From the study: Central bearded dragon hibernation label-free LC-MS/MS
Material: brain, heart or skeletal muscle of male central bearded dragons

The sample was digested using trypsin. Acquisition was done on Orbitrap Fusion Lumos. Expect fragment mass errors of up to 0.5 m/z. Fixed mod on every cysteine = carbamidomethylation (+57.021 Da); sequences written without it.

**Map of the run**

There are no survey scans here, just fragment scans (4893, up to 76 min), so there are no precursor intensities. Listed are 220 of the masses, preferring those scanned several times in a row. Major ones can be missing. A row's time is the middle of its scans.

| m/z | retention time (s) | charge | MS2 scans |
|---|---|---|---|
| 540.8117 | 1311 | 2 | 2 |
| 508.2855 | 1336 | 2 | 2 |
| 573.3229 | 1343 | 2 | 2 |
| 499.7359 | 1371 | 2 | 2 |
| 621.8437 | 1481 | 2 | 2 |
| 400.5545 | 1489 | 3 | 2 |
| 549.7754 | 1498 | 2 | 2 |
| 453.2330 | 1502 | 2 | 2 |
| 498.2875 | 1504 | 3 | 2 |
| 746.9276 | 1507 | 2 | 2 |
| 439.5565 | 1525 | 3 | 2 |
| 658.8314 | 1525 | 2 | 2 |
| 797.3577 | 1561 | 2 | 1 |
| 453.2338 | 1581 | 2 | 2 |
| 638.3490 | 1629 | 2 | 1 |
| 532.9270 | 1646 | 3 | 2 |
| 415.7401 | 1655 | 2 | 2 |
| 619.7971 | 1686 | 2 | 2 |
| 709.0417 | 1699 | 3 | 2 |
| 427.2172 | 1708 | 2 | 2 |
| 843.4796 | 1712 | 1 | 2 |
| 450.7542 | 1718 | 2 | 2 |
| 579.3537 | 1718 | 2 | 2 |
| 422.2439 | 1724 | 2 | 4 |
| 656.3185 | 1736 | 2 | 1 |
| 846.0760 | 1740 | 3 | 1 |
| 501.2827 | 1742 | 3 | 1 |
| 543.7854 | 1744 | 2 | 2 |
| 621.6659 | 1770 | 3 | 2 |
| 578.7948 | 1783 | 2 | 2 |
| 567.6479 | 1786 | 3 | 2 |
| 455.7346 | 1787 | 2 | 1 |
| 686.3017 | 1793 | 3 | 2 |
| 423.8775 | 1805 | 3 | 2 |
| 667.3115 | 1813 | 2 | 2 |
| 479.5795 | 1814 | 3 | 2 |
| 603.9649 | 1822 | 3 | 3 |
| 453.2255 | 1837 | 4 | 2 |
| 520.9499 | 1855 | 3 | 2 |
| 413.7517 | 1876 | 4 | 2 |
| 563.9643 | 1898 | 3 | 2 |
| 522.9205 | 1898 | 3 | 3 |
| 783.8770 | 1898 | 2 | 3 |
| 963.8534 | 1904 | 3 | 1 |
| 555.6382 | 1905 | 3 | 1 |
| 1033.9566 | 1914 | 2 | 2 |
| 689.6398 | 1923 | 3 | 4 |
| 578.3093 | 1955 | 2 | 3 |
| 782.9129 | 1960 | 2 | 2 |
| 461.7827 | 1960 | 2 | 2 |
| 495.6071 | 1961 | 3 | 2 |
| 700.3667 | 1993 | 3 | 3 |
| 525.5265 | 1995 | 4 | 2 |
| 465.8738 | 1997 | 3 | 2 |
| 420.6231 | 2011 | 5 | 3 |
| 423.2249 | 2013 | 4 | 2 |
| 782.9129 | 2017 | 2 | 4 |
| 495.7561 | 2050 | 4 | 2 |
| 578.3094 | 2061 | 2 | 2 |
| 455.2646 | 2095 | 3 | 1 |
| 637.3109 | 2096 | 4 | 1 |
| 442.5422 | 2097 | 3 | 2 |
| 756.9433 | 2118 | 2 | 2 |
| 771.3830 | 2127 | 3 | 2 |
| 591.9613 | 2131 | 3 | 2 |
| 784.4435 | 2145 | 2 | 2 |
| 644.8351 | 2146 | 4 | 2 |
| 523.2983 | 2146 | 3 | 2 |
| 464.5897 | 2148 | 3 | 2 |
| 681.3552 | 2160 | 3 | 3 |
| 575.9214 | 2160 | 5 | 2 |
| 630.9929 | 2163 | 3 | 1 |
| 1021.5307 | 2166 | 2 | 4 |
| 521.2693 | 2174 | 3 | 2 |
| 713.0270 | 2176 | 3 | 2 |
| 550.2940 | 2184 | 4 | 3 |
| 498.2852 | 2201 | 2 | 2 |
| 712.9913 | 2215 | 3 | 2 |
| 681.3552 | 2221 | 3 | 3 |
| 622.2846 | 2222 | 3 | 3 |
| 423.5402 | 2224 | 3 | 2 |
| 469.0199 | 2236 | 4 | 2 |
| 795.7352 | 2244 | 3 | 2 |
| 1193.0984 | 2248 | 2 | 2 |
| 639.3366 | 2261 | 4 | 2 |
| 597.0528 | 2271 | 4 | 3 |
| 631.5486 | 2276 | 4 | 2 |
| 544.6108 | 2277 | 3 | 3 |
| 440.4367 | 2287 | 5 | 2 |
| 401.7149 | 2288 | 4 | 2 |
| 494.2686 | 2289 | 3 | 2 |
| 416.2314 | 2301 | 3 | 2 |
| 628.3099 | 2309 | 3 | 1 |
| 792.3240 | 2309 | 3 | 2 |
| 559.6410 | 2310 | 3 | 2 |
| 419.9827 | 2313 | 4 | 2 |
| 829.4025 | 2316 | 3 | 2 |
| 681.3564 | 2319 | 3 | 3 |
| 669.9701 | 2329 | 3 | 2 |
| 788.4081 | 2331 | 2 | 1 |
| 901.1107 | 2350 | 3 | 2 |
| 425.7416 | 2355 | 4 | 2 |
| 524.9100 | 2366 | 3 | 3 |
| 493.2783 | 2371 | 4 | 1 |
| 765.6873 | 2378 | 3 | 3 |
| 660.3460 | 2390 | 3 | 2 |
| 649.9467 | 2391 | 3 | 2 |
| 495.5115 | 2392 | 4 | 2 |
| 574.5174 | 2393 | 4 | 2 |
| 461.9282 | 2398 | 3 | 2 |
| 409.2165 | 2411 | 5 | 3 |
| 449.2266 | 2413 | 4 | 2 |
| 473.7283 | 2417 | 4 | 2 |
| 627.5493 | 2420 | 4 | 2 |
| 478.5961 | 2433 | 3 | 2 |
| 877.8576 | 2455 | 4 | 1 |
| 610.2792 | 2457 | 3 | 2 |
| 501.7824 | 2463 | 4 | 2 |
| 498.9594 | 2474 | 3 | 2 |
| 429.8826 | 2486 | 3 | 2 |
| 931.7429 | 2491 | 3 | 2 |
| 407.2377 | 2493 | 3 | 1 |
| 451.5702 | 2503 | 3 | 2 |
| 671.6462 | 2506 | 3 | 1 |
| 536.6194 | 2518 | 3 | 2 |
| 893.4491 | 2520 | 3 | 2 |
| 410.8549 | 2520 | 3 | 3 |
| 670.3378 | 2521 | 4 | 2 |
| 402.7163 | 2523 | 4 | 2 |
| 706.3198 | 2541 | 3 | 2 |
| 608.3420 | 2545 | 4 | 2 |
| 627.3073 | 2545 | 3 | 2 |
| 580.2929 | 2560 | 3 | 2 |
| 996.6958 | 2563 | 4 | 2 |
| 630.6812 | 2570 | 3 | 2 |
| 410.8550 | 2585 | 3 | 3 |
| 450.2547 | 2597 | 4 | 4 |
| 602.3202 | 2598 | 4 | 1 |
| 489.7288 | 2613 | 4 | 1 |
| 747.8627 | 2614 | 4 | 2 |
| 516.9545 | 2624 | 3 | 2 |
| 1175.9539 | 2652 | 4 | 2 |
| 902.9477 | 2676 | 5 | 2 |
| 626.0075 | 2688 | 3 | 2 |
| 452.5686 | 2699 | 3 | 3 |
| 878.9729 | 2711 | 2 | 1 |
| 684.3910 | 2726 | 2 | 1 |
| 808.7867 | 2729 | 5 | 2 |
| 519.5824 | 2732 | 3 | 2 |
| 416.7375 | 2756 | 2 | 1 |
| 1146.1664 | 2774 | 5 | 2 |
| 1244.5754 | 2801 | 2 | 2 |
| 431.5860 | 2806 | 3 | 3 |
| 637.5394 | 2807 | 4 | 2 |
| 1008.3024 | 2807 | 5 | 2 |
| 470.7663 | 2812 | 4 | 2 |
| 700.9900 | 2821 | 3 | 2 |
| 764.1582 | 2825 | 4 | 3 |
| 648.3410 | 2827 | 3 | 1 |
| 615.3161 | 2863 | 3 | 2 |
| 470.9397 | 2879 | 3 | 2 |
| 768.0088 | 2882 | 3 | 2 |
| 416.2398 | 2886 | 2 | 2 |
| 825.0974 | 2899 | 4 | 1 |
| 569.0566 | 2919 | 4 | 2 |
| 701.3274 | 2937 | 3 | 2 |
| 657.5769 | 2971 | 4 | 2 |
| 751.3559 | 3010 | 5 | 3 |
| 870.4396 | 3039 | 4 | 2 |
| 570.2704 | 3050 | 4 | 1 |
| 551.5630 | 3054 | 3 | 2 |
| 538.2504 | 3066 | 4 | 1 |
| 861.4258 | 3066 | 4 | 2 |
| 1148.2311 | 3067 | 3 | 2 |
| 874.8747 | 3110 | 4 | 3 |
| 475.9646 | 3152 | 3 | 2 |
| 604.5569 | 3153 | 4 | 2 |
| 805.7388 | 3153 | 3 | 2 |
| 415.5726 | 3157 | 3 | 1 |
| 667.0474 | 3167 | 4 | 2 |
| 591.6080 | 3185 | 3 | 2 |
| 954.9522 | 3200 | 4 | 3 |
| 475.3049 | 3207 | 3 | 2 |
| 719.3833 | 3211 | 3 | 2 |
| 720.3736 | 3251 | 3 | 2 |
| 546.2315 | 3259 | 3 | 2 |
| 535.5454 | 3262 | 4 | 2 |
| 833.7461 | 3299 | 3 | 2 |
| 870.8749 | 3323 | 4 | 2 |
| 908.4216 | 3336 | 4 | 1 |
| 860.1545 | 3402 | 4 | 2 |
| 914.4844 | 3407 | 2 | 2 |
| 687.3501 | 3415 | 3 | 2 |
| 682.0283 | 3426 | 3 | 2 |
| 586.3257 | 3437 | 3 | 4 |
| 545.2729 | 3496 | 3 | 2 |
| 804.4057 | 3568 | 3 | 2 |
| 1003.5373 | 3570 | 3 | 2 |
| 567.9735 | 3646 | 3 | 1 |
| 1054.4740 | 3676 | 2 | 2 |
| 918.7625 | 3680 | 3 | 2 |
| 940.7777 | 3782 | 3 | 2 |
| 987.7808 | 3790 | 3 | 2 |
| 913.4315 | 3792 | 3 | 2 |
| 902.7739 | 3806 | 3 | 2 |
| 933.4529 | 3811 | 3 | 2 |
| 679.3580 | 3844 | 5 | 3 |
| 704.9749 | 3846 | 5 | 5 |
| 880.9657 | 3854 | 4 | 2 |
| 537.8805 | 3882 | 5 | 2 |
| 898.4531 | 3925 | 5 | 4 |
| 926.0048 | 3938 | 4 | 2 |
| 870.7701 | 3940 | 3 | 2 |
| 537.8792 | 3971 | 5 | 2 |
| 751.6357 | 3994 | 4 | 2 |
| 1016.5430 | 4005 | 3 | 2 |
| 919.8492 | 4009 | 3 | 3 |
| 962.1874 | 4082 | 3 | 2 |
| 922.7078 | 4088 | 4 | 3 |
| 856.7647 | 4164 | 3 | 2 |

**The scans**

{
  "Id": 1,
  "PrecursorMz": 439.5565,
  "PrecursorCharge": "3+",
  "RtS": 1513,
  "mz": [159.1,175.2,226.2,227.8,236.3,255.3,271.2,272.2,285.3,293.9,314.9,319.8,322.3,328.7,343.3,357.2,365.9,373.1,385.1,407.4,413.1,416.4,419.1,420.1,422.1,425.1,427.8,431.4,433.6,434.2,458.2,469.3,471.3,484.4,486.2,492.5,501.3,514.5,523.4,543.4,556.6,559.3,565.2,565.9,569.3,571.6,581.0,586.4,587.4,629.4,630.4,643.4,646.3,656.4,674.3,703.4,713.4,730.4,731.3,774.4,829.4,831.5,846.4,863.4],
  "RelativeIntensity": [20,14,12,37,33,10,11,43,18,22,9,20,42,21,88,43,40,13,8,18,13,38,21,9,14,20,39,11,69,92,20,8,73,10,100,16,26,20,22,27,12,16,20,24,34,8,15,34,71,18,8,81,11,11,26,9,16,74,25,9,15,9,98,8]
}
Hits:
#1 RAEETSGDKAPR (very strong, 99%)
From: Protein PRRC2A (PRRC2A, A0ABM5FIB8)
Peak identities:
b4: 486.2
b8: 846.4
y3: 343.3
y6: 643.4
y7: 730.4
y4: 471.3
b5: 587.4
precursor-H2O³⁺: 433.6
b3: 357.2
y2: 272.2
y6²⁺: 322.3
y7²⁺: 365.9
y8²⁺: 416.4
b5-H2O or y5-NH3: 569.3
y5: 586.4
y4²⁺: 236.3
b6: 674.3
b10²⁺: 523.4
b6-H2O²⁺: 328.7
a4: 458.2
a5: 559.3
y11²⁺: 581.0
y1: 175.2
b6-H2O: 656.4
y8: 831.5

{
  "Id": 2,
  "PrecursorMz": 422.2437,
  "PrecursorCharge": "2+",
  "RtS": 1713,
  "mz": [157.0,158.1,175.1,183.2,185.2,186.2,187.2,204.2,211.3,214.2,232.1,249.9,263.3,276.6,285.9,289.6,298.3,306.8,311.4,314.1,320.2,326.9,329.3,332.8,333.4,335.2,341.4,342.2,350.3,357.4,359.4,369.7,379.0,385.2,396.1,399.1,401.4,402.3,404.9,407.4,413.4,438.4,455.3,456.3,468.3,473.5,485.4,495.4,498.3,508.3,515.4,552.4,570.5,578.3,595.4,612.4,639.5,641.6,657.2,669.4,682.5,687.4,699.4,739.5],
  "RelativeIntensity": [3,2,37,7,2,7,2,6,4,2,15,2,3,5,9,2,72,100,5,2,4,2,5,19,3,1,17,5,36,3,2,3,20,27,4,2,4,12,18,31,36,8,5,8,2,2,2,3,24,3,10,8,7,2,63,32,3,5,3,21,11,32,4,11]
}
Hits:
#1 RGDLLGGR (strong, 90%)
#2 SGSPIARR (very weak, 5%)
More than one sequence is compatible with the scan.
From: Pro-opiomelanocortin (POMC, A0A6J0SE09)
Peak identities under the best match:
b6²⁺ or y6-H2O²⁺: 306.8
y1: 175.1
precursor-H2O²⁺: 413.4
y7: 687.4
b6: 612.4
y4-NH3: 385.2
y5-NH3: 498.3
b7: 669.4
y2: 232.1
y4: 402.3
y5: 515.4
a2: 186.2
b3: 329.3

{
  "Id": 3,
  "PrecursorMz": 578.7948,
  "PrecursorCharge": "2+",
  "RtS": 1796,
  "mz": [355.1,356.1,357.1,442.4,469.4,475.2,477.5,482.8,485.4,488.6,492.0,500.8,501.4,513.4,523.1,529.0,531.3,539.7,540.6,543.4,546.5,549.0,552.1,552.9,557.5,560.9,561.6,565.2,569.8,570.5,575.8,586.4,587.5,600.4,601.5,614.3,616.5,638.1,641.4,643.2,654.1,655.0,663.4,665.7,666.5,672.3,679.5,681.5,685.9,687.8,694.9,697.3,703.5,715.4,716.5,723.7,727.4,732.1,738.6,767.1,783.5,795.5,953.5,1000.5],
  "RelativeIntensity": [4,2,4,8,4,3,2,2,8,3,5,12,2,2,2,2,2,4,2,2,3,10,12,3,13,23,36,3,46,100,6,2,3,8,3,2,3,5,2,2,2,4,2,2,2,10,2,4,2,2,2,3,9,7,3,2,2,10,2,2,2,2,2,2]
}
Hits:
#1 RGLDDDRGPR (very strong, 98%)
From: Eukaryotic translation initiation factor 3 subunit A (EIF3A, A0ABM5G1Q7)
Peak identities:
precursor-H2O²⁺: 569.8
b5: 557.5
y9²⁺: 500.8
b6: 672.3
y4: 485.4
b4: 442.4
y5: 600.4
y6: 715.4
y5 isotope: 601.5
y6 isotope: 716.5

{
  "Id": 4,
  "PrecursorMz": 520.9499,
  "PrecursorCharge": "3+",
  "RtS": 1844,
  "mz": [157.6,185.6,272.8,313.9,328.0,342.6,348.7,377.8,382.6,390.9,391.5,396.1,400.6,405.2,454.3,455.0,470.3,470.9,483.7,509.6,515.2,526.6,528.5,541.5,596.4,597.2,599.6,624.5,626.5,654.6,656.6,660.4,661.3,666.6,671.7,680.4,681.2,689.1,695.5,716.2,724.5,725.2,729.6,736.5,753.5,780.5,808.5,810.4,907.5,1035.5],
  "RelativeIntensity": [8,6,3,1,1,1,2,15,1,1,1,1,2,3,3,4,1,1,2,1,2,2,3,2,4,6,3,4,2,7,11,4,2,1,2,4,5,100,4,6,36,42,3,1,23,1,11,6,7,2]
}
Hits:
#1 LAGQRQPGPGAQQPR (very strong, 99%)
From: Synapsin-1 (SYN1, A0A6J0TY68)
Peak identities:
y13²⁺: 689.1
y14²⁺: 724.5
y7: 753.5
b8: 808.5
y6: 656.6
b6: 654.6
y9: 907.5
y8: 810.4
y12²⁺: 660.4
y11²⁺: 596.4
y5: 599.6
y4: 528.5
b8²⁺: 405.2
precursor-H2O³⁺: 515.2

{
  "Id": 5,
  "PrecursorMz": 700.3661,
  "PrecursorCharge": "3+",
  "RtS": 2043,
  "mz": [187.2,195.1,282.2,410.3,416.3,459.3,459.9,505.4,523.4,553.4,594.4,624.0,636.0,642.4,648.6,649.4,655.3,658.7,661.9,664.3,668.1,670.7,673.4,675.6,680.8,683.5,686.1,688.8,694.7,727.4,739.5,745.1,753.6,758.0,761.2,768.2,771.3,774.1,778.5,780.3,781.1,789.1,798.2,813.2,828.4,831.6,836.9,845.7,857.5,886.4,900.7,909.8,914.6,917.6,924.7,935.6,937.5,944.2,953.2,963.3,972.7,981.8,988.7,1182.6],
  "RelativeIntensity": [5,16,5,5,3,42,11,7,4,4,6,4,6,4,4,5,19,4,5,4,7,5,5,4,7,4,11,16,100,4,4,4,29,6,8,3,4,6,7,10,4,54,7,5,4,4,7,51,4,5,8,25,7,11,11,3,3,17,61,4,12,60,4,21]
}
Hits:
#1 HGSKLATASTIDHARHGSPR (very strong, 99%)
From: Myelin basic protein (MBP, A0ABM5GB16)
Peak identities:
precursor-H2O³⁺: 694.7
y18²⁺: 953.2
y19²⁺: 981.8
y15²⁺: 789.1
y16²⁺: 845.7
y8²⁺: 459.3
y14²⁺: 753.6
y17²⁺: 909.8
b12: 1182.6
y18-H2O²⁺: 944.2
b2: 195.1
y19-H2O²⁺: 972.7
y8: 917.6
y17-H2O²⁺: 900.7
b18²⁺: 914.6
b6: 594.4
b15²⁺: 774.1
b3: 282.2
b4: 410.3
b5: 523.4
y5: 553.4
b19²⁺: 963.3
y11²⁺: 624.0
y4: 416.3

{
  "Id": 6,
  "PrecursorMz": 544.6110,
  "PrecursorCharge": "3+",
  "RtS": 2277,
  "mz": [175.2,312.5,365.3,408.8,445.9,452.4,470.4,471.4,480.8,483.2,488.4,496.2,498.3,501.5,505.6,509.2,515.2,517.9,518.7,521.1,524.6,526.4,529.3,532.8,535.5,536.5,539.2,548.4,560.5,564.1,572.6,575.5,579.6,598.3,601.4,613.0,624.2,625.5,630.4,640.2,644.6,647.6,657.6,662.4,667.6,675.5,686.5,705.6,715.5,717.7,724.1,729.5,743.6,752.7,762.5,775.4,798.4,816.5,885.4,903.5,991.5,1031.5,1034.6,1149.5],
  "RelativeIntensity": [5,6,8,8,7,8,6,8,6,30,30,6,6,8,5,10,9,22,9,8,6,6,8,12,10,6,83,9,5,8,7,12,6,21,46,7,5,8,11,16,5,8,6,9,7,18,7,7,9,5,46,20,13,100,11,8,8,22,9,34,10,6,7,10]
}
Hits:
#1 KGPAEDMSSKLNQAR (very strong, 99%)
From: Cytoskeleton-associated protein 5 isoform X1 (CKAP5, A0A6J0U605)
Peak identities:
y14²⁺: 752.7
y5: 601.4
y13²⁺: 724.1
b9 or y8: 903.5
b5 or y13³⁺: 483.2
y4: 488.4
y9²⁺: 517.9
y7 or b8: 816.5
b6: 598.3
y12²⁺: 675.5
y11²⁺: 640.2
y14-H2O²⁺: 743.6
y10²⁺: 575.5
y10: 1149.5
b9-H2O or y8-H2O: 885.4
b9²⁺ or y8²⁺: 452.4
b11-H2O²⁺: 564.1
y4-NH3: 471.4
y9: 1034.6
b10: 1031.5
y4-H2O: 470.4
y1: 175.2

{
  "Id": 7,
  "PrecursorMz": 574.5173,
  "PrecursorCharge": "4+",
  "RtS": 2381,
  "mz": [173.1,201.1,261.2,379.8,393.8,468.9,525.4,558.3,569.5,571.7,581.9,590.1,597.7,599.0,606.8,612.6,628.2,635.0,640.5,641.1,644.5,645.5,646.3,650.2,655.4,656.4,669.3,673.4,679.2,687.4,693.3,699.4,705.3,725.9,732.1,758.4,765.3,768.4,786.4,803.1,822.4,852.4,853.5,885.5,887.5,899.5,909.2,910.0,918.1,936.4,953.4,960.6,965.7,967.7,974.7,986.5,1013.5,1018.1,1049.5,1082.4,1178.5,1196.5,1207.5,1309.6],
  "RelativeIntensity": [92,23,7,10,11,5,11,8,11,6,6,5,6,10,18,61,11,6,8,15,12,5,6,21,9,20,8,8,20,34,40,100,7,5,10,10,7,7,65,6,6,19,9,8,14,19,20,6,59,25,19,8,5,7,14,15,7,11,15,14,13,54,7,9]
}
Hits:
#1 TVETRDGQVINETSHHDDLE (very strong, 99%)
From: Vimentin (VIM, A0A6J0UNM8)
Peak identities:
y18³⁺: 699.4
a2: 173.1
y10: 1196.5
b2: 201.1
b18³⁺: 679.2
y7: 852.4
y8: 953.4
b9: 986.5
y9: 1082.4
y17-H2O²⁺: 974.7
b8: 887.5
y10-H2O: 1178.5
b18²⁺: 1018.1
y5: 628.2
y10²⁺ or b11-NH3²⁺: 599.0
y19³⁺: 732.1
y11: 1309.6
y11²⁺: 655.4
y7 isotope: 853.5
b17²⁺: 960.6
y12²⁺: 705.3
y2: 261.2
y6: 765.3
y11-H2O²⁺: 646.3

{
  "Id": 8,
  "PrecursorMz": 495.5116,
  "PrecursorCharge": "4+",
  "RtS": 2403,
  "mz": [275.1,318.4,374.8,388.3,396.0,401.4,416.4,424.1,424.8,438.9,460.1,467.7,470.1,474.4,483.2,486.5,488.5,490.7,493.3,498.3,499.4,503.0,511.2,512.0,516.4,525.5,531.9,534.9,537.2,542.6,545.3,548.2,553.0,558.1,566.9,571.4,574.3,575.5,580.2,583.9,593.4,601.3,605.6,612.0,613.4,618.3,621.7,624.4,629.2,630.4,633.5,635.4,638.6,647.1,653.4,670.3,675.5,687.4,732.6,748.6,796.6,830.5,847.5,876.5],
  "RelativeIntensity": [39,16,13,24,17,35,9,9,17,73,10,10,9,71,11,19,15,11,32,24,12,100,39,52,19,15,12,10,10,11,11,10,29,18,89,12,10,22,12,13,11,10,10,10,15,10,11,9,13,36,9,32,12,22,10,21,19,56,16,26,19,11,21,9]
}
Hits:
#1 REIVHLQAGQCGNQIGAK (weak, 50%)
#2 REIVHIQAGQCGNQIGAK (weak, 50%)
These differ only by I and L, which have the same mass.
From: Tubulin beta chain (TUBB4B, A0A6J0V2P6)
Peak identities under the best match:
b9²⁺: 503.0
b10²⁺: 566.9
b7²⁺: 438.9
b8²⁺: 474.4
y7: 687.4
y3: 275.1
y6: 630.4
b5: 635.4
b6: 748.6
y4: 388.3
b4 or y5-H2O: 498.3
b11²⁺: 647.1
y8 or y16²⁺: 847.5
y5: 516.4
b14²⁺: 796.6
b12²⁺: 675.5
b13²⁺: 732.6
b5²⁺: 318.4
y9²⁺: 488.5
b6²⁺: 374.8
b7: 876.5

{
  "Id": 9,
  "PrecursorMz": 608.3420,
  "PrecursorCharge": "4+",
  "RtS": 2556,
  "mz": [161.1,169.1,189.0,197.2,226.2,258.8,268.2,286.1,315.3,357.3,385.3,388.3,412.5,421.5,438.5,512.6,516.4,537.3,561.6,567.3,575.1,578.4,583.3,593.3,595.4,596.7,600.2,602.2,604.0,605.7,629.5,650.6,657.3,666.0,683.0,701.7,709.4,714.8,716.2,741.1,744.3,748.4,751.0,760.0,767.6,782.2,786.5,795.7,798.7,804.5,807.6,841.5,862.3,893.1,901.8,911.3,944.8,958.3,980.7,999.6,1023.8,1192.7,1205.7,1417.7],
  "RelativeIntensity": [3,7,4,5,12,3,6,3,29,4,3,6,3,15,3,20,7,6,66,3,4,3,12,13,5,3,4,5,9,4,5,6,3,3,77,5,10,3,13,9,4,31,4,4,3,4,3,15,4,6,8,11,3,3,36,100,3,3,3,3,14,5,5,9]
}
Hits:
#1 TSPVPKPSRPPTSVSAPDLKNVR (very strong, 99%)
From: Microtubule-associated protein (LOC110082539, A0ABM5GMG3)
Peak identities:
y17²⁺: 911.3
y19³⁺: 683.0
b18²⁺: 901.8
y21³⁺: 748.4
y5²⁺: 315.3
y7²⁺: 421.5
b16²⁺: 795.7
y19²⁺: 1023.8
y11²⁺ or b6-NH3: 593.3
b14²⁺ or y20³⁺: 716.2
y7: 841.5
y14²⁺: 741.1
precursor-H2O⁴⁺: 604.0
y4: 516.4
y3: 388.3
b3-H2O: 268.2
y5: 629.5
y6: 744.3
a4: 357.3
b15²⁺: 760.0
b2: 189.0
y9: 999.6
a2: 161.1
b4: 385.3
b3: 286.1
y4²⁺: 258.8
b19²⁺: 958.3

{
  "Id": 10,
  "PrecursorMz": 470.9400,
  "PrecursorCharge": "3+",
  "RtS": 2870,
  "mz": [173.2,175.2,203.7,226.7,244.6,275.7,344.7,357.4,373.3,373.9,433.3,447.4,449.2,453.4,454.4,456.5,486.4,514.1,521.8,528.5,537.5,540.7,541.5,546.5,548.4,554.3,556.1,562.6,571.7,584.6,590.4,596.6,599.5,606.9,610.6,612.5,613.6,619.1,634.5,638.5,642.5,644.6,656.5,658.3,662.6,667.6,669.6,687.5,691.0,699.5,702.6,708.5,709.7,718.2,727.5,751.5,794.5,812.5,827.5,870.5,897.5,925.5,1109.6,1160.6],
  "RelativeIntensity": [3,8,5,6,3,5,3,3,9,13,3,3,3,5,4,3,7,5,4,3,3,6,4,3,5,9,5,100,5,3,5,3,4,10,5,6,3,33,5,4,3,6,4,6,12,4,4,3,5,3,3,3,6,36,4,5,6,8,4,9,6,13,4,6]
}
Hits:
#1 SSLPRPSSIIPTR (very strong, 99%)
From: Microtubule-associated protein (MAP2, A0A6J0SJ26)
Peak identities:
y10²⁺: 562.6
y11²⁺ or b12²⁺: 619.1
b9: 925.5
y12²⁺: 662.6
y8: 870.5
y3: 373.3
y1: 175.2
b8: 812.5
y4: 486.4
b8-H2O: 794.5
b6: 638.5
y5: 599.5

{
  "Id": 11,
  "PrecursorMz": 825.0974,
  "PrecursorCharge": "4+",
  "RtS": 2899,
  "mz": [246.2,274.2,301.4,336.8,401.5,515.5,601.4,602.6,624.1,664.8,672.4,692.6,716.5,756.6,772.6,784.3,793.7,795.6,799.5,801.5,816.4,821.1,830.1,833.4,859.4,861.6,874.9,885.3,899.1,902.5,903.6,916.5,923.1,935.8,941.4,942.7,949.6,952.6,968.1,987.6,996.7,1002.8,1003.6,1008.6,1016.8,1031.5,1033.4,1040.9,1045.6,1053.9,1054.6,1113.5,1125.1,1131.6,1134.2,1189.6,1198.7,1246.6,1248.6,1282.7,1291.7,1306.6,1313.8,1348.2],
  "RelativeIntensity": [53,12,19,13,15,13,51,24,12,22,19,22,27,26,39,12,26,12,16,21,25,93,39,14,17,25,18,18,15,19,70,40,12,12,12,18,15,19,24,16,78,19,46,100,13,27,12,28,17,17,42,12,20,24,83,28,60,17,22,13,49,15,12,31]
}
Hits:
#1 CLSNKLWECDGEFDCHDQSDEAPKNSR (very strong, 99%)
From: Prolow-density lipoprotein receptor-related protein 1 isoform X1 (LRP1, A0A6J0SDP0)
Peak identities:
y19²⁺: 1134.2
y17²⁺: 996.7
y15²⁺: 903.6
y20²⁺: 1198.7
a2: 246.2
y5: 601.4
y21²⁺: 1291.7
y9: 1003.6
y8: 916.5
y13²⁺: 772.6
y14²⁺: 830.1
y22²⁺: 1348.2
y20-H2O²⁺: 1189.6
b8: 1031.5
b6: 716.5
y19³⁺: 756.6
y21³⁺: 861.6
y5 isotope: 602.6
y16²⁺: 968.1
y10: 1131.6
y17³⁺: 664.8
y12²⁺: 692.6
y7: 801.5
y19-H2O²⁺: 1125.1
b7: 902.5
y6: 672.4
y5²⁺: 301.4
y18²⁺: 1053.9
y11: 1246.6
y17-H2O²⁺: 987.6
y20³⁺: 799.5
b10: 1306.6
y7²⁺: 401.5
y21-H2O²⁺: 1282.7
y6²⁺: 336.8
y13³⁺: 515.5
y11²⁺: 624.1
b2: 274.2
b21²⁺: 1313.8

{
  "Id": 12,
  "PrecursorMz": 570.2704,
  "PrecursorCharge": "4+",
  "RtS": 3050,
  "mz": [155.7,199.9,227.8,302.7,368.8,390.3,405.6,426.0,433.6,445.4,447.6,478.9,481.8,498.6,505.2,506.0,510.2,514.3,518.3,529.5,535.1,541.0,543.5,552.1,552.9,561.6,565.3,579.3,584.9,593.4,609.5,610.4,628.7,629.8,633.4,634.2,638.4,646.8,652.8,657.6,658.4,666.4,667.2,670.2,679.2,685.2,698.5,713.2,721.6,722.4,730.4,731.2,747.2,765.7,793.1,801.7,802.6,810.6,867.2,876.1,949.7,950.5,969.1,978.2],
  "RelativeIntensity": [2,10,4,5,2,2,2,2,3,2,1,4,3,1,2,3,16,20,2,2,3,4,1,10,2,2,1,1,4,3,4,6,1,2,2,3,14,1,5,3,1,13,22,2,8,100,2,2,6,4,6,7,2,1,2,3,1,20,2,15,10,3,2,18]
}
Hits:
#1 IIPGFMCQGGDFTRHNGTGGR (very strong, 99%)
From: Peptidyl-prolyl cis-trans isomerase (PPIA, A0A6J0UGD9)
Peak identities:
y15²⁺: 810.6
y18²⁺: 978.2
b5-H2O: 510.2
y16²⁺: 876.1
y13²⁺: 666.4
y10²⁺: 552.1
y17²⁺: 949.7
y14²⁺: 730.4
y11²⁺: 609.5

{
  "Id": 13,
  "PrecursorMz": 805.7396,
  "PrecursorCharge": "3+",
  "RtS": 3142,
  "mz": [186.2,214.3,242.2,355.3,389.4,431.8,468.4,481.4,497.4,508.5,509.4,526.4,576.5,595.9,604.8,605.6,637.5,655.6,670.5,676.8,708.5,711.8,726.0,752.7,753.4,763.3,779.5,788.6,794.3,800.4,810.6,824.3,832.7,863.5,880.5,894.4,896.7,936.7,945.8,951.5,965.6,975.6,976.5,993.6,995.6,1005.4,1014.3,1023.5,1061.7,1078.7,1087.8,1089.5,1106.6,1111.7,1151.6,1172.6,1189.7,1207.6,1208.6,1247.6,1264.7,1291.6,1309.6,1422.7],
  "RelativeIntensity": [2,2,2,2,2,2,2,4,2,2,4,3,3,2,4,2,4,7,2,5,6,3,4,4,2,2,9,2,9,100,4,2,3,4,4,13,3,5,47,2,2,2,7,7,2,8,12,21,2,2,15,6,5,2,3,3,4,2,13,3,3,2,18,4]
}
Hits:
#1 QLFHPEQLITGKEDAANNYAR (very strong, 99%)
From: Tubulin alpha chain (LOC110078208, A0A6J0TNJ6)
Peak identities:
y17²⁺: 945.8
y9: 1023.5
y12: 1309.6
y19²⁺: 1087.8
y8: 894.4
y11: 1208.6
y18²⁺: 1014.3
y7: 779.5
b8-NH3: 976.5
b8: 993.6
y12²⁺: 655.6
b9-NH3: 1089.5
y6: 708.5
b9: 1106.6
b4-NH3: 509.4
b7: 880.5
y13: 1422.7
b7-NH3: 863.5
y5: 637.5
b10-H2O: 1189.7
y10: 1151.6
b11-NH3: 1247.6
b4: 526.4
b11: 1264.7
y10²⁺: 576.5
y15²⁺: 832.7
y13²⁺: 711.8
b2: 242.2
b3: 389.4
b8-H2O: 975.6
b8²⁺: 497.4
b10: 1207.6

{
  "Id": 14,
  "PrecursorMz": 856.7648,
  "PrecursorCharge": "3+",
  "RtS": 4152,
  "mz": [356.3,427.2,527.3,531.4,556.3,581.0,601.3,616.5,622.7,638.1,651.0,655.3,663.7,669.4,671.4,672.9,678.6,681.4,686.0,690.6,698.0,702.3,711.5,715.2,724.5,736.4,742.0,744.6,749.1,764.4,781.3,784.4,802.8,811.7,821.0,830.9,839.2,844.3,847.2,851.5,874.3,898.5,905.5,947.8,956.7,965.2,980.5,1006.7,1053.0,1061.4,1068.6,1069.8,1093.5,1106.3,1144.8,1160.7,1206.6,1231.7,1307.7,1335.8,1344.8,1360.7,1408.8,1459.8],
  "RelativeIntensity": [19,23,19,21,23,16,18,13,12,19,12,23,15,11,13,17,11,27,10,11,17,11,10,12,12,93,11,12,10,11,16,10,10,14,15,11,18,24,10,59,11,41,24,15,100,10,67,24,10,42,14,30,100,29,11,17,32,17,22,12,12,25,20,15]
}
Hits:
#1 GGGKDWPTVYVTTILEDPYVMAR (very strong, 99%)
From: Glutamate receptor (LOC110088229, A0A6J0V3G7)
Peak identities:
b18-H2O²⁺: 956.7
y9: 1093.5
y6: 736.4
y8: 980.5
y7: 851.5
b10: 1061.4
b9: 898.5
y10: 1206.6
y11: 1307.7
b10²⁺: 531.4
y12: 1408.8
b6: 601.3
b13-H2O²⁺: 672.9
b11: 1160.7
b11²⁺: 581.0

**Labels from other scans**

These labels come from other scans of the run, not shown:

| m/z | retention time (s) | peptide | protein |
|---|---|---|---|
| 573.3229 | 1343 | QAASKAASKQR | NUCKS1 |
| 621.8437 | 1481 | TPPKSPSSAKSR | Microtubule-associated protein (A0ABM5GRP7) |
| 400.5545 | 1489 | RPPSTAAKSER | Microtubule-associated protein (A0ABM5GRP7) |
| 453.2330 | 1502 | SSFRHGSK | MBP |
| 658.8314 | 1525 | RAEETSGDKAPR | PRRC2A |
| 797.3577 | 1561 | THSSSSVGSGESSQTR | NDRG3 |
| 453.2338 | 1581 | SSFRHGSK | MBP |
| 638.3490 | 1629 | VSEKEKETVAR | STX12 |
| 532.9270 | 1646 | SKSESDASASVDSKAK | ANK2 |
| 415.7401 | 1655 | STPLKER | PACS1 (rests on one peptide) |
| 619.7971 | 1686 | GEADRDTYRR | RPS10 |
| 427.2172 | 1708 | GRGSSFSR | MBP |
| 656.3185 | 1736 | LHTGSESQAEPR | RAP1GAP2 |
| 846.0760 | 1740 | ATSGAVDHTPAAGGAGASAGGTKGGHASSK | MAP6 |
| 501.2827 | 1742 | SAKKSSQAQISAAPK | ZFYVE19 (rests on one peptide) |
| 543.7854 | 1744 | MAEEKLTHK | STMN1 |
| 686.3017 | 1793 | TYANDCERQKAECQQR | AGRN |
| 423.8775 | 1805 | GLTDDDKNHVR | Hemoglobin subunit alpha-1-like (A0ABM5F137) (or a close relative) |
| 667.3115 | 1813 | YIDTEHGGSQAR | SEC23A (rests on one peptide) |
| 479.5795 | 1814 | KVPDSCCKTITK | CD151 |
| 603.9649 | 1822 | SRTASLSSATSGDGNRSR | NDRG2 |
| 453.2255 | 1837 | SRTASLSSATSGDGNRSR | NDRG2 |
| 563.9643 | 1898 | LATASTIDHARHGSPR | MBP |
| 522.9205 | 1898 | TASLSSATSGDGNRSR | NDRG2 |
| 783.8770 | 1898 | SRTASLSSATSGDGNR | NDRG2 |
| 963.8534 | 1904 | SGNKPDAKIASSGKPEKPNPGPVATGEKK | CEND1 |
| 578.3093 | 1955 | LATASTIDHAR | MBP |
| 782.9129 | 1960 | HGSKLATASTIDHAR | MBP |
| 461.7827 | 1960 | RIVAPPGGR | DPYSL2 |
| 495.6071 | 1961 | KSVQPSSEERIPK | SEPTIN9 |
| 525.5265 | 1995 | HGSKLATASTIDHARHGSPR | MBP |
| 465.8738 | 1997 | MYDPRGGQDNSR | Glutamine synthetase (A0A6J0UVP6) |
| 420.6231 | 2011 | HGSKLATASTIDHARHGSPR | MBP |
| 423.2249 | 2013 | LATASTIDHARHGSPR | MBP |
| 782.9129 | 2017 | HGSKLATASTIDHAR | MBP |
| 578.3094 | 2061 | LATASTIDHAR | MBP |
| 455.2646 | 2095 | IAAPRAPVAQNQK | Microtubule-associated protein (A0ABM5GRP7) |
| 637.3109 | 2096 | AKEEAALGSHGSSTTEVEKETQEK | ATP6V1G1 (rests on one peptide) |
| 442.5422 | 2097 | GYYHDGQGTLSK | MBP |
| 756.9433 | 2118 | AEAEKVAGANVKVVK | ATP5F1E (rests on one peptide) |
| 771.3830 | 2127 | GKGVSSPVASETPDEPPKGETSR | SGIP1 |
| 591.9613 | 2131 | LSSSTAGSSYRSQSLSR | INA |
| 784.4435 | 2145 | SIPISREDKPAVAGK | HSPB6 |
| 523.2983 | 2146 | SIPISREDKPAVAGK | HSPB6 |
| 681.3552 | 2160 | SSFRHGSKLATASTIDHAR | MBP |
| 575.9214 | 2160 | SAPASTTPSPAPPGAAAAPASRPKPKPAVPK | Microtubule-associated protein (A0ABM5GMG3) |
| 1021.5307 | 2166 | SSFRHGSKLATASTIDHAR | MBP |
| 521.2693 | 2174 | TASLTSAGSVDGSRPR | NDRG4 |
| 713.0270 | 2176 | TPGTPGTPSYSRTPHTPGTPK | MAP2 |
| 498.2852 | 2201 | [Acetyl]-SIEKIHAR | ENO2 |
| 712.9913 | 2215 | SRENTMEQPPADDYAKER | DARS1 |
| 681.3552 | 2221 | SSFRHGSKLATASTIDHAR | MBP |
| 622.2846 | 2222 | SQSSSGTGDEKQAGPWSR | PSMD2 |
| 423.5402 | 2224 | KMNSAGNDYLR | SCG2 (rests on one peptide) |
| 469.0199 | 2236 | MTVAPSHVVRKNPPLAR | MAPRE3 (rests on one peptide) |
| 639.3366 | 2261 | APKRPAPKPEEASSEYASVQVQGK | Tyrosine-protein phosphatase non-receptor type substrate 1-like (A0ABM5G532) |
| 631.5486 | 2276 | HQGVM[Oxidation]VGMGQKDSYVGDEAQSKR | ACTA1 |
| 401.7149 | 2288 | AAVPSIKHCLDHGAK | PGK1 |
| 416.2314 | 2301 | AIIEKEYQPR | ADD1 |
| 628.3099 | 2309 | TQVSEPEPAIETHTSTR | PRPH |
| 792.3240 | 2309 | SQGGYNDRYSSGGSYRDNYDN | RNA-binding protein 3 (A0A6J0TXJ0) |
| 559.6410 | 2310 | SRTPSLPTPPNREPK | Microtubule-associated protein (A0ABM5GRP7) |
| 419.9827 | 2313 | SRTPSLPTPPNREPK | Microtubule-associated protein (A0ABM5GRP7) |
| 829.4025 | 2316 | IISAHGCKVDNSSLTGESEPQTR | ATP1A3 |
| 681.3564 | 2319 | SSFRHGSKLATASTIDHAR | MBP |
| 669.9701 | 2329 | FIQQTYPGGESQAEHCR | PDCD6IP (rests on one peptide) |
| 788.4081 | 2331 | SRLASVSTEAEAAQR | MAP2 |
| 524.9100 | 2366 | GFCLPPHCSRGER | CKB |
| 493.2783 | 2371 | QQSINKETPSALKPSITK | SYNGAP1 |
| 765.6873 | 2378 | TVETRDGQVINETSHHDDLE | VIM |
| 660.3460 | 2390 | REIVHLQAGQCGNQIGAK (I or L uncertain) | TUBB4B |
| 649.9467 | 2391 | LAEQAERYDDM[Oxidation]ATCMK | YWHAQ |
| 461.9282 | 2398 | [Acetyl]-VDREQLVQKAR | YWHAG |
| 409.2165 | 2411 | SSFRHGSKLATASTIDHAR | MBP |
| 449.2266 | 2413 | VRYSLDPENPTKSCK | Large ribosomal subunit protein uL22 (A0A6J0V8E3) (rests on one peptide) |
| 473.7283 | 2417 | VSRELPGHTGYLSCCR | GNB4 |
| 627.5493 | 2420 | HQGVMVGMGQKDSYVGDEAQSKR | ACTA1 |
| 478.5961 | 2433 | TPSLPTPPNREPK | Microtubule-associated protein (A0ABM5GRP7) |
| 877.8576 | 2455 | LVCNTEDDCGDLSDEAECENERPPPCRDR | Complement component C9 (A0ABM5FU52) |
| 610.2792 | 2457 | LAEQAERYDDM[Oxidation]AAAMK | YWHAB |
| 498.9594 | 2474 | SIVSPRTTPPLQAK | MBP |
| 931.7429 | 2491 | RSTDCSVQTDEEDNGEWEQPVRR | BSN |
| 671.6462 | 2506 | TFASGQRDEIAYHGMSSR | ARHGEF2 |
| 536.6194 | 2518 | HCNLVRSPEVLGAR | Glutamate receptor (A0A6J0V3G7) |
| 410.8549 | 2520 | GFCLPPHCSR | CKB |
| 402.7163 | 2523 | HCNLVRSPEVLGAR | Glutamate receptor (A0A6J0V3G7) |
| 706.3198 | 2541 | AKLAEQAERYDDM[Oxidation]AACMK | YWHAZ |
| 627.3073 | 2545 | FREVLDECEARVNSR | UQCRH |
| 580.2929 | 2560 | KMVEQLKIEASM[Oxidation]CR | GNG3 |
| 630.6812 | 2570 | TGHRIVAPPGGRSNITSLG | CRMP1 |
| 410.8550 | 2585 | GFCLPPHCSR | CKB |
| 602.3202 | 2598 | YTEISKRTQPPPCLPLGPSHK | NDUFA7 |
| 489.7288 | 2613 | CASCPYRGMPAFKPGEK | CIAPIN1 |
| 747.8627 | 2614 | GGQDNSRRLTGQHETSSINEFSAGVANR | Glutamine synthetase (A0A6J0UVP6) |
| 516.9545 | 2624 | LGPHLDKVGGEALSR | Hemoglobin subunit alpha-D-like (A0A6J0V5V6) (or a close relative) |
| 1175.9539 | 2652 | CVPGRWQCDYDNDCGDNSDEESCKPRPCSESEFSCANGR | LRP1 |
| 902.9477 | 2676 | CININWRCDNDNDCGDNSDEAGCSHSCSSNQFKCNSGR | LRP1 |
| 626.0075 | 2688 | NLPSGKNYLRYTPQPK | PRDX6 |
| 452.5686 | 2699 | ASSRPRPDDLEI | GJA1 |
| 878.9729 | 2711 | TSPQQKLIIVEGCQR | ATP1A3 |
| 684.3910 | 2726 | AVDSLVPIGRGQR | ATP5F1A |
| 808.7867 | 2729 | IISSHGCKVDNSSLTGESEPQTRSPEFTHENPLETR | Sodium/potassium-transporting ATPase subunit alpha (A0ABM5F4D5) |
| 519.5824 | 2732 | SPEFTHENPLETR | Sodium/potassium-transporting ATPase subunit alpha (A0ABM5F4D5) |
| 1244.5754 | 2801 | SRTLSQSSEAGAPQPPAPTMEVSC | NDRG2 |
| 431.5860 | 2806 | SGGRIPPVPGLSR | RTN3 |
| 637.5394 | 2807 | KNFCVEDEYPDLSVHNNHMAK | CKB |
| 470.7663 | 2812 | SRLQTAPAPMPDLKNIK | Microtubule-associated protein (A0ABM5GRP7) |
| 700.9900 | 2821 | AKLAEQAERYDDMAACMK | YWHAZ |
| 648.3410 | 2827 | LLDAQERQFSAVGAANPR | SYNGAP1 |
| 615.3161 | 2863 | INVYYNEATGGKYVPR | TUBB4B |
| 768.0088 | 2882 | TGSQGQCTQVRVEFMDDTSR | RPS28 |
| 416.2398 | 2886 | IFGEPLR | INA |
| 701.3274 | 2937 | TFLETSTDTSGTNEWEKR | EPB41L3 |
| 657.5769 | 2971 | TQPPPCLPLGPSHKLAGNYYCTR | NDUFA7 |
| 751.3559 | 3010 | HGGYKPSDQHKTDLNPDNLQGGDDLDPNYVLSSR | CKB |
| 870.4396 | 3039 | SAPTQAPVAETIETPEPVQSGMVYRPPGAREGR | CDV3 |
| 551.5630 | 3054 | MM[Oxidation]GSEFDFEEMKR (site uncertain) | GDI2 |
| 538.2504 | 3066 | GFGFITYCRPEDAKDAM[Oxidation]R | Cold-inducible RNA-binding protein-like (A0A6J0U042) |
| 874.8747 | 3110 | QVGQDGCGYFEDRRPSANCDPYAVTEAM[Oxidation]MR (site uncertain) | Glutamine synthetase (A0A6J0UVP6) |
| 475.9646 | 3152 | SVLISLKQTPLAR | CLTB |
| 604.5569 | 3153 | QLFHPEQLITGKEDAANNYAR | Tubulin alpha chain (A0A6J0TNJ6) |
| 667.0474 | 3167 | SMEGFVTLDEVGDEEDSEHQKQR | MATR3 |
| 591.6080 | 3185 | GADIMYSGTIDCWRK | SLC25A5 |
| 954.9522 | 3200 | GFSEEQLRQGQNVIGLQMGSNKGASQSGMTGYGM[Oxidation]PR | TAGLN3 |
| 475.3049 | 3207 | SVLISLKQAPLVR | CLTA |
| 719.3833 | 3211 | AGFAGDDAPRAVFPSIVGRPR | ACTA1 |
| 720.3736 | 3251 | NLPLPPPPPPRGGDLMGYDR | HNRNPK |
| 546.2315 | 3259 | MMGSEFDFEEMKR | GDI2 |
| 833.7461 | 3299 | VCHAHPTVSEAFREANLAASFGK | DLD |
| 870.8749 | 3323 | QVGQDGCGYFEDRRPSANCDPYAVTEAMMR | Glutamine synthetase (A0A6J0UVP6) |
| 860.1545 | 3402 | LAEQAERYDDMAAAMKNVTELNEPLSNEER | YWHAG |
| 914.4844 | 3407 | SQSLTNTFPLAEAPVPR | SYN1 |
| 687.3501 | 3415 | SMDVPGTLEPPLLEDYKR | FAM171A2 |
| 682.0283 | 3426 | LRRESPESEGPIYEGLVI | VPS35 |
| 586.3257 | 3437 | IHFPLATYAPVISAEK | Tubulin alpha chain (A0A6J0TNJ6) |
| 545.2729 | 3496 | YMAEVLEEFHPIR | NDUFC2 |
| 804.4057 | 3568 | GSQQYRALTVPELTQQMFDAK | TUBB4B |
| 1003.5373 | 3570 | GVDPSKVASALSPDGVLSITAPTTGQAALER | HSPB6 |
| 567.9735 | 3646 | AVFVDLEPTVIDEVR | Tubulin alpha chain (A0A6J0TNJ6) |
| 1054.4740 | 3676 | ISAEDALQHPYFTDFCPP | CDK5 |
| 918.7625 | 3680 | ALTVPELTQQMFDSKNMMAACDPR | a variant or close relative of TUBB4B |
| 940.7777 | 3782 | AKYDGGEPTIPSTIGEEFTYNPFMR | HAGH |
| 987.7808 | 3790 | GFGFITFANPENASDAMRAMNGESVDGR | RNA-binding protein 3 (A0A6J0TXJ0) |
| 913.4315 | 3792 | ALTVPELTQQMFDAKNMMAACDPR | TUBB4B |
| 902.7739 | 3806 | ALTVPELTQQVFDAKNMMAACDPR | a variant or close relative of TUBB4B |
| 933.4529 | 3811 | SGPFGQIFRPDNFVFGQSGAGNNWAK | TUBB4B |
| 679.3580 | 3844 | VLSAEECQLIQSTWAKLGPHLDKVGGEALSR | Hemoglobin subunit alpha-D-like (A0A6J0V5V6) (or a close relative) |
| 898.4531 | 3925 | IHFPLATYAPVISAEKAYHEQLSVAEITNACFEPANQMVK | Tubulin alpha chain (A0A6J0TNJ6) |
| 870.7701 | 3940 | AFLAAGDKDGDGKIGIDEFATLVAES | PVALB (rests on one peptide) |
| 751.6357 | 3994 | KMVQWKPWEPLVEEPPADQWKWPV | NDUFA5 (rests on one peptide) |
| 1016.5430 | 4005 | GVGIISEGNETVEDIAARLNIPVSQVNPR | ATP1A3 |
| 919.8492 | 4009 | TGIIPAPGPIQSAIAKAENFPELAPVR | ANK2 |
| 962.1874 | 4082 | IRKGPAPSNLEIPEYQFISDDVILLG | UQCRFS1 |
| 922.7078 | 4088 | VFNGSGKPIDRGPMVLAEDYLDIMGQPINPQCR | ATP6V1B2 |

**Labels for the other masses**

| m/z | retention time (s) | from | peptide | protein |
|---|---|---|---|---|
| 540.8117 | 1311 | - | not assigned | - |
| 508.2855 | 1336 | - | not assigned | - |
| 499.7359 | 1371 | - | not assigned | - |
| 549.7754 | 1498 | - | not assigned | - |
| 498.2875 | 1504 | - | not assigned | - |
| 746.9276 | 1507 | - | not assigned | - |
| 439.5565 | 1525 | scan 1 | RAEETSGDKAPR | PRRC2A |
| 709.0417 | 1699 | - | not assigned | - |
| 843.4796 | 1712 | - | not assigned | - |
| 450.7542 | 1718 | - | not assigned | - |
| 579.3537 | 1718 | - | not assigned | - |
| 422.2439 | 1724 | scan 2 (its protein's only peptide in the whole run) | RGDLLGGR | POMC (rests on one peptide) |
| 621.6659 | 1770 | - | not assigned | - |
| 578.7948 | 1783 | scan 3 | RGLDDDRGPR | EIF3A |
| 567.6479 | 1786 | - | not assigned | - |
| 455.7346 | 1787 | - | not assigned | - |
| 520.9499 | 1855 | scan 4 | LAGQRQPGPGAQQPR | SYN1 |
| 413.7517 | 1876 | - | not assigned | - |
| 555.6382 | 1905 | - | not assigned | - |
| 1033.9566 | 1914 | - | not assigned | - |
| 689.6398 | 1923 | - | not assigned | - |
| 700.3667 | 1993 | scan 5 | HGSKLATASTIDHARHGSPR | MBP |
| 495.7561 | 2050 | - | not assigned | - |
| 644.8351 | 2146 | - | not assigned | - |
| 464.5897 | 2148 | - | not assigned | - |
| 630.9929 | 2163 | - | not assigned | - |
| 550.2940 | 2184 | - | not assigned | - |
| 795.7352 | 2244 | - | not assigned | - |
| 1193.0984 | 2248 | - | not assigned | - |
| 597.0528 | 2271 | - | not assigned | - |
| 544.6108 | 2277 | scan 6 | KGPAEDMSSKLNQAR | CKAP5 |
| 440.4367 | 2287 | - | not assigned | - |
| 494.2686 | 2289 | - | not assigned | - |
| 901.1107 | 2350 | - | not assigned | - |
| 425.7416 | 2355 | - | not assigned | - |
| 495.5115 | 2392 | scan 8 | REIVHLQAGQCGNQIGAK (I or L uncertain) | TUBB4B |
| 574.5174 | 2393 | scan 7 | TVETRDGQVINETSHHDDLE | VIM |
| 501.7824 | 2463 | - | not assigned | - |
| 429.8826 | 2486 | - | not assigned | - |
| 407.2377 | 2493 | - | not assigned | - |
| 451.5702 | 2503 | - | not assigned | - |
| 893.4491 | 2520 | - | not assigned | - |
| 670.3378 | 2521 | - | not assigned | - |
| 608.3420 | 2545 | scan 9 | TSPVPKPSRPPTSVSAPDLKNVR | Microtubule-associated protein (A0ABM5GMG3) |
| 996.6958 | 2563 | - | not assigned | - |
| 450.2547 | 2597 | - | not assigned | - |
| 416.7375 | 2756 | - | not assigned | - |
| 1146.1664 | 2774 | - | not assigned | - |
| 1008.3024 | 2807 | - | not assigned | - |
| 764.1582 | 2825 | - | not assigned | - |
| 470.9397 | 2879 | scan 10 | SSLPRPSSIIPTR | MAP2 |
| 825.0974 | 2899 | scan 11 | CLSNKLWECDGEFDCHDQSDEAPKNSR | LRP1 |
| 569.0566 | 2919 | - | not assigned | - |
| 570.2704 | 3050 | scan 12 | IIPGFMCQGGDFTRHNGTGGR | PPIA |
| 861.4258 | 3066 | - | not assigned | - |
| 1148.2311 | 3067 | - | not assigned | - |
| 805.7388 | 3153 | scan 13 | QLFHPEQLITGKEDAANNYAR | Tubulin alpha chain (A0A6J0TNJ6) |
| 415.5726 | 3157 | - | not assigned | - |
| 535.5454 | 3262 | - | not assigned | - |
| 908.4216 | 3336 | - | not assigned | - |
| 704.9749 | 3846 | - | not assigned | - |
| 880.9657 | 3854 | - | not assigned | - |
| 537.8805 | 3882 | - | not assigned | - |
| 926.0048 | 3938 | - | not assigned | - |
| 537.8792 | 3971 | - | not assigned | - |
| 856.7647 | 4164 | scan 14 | GGGKDWPTVYVTTILEDPYVMAR | Glutamate receptor (A0A6J0V3G7) |

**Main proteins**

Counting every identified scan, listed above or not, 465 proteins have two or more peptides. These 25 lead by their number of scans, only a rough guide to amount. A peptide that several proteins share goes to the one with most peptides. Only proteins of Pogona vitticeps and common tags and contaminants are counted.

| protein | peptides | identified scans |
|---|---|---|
| Myelin basic protein (MBP, A0ABM5GB16) | 29 | 137 |
| Tubulin beta chain (TUBB4B, A0A6J0V2P6) | 42 | 75 |
| Sodium/potassium-transporting ATPase subunit alpha (ATP1A3, A0ABM5ETC5) | 39 | 56 |
| Microtubule-associated protein (MAP2, A0A6J0SJ26) | 37 | 55 |
| Actin, alpha skeletal muscle (ACTA1, A0A6J0T852) | 19 | 52 |
| Dihydropyrimidinase-related protein 2 (DPYSL2, A0A6J0VE68) | 26 | 37 |
| Protein bassoon isoform X1 (BSN, A0ABM5FKL8) | 32 | 34 |
| Microtubule-associated protein (LOC110082048, A0ABM5GRP7) | 22 | 34 |
| Tubulin alpha chain (LOC110078208, A0A6J0TNJ6) | 18 | 33 |
| Hornerin (HRNR, Q86YZ3, Homo sapiens), a common contaminant | 22 | 28 |
| creatine kinase (CKB, A0A6J0V223) | 12 | 26 |
| Neurofilament medium polypeptide (NEFM, A0A6J0SBA8) | 16 | 25 |
| Sodium/potassium-transporting ATPase subunit alpha (LOC110081459, A0ABM5F4D5) | 17 | 23 |
| Prolow-density lipoprotein receptor-related protein 1 isoform X1 (LRP1, A0A6J0SDP0) | 14 | 23 |
| 14-3-3 protein zeta/delta (YWHAZ, A0A6J0T1X0) | 9 | 23 |
| Ankyrin-2 isoform X3 (ANK2, A0ABM5GJK0) | 17 | 22 |
| Glutamine synthetase (LOC110087437, A0A6J0UVP6) | 9 | 21 |
| Synapsin-1 (SYN1, A0A6J0TY68) | 11 | 19 |
| Protein NDRG2 (NDRG2, A0A6J0UQN3) | 8 | 19 |
| Microtubule-associated protein 1A isoform X1 (MAP1A, A0ABM5EWX5) | 16 | 18 |
| Microtubule-associated protein (LOC110082539, A0ABM5GMG3) | 13 | 18 |
| Multifunctional fusion protein (SNAP25, A0A6J0UT97) | 11 | 18 |
| Neurofilament light polypeptide (NEFL, A0ABM5EP57) | 14 | 17 |
| Microtubule-associated protein 6 (MAP6, A0A6J0V473) | 13 | 16 |
| Spectrin beta chain (SPTBN1, A0ABM5FDW6) | 12 | 15 |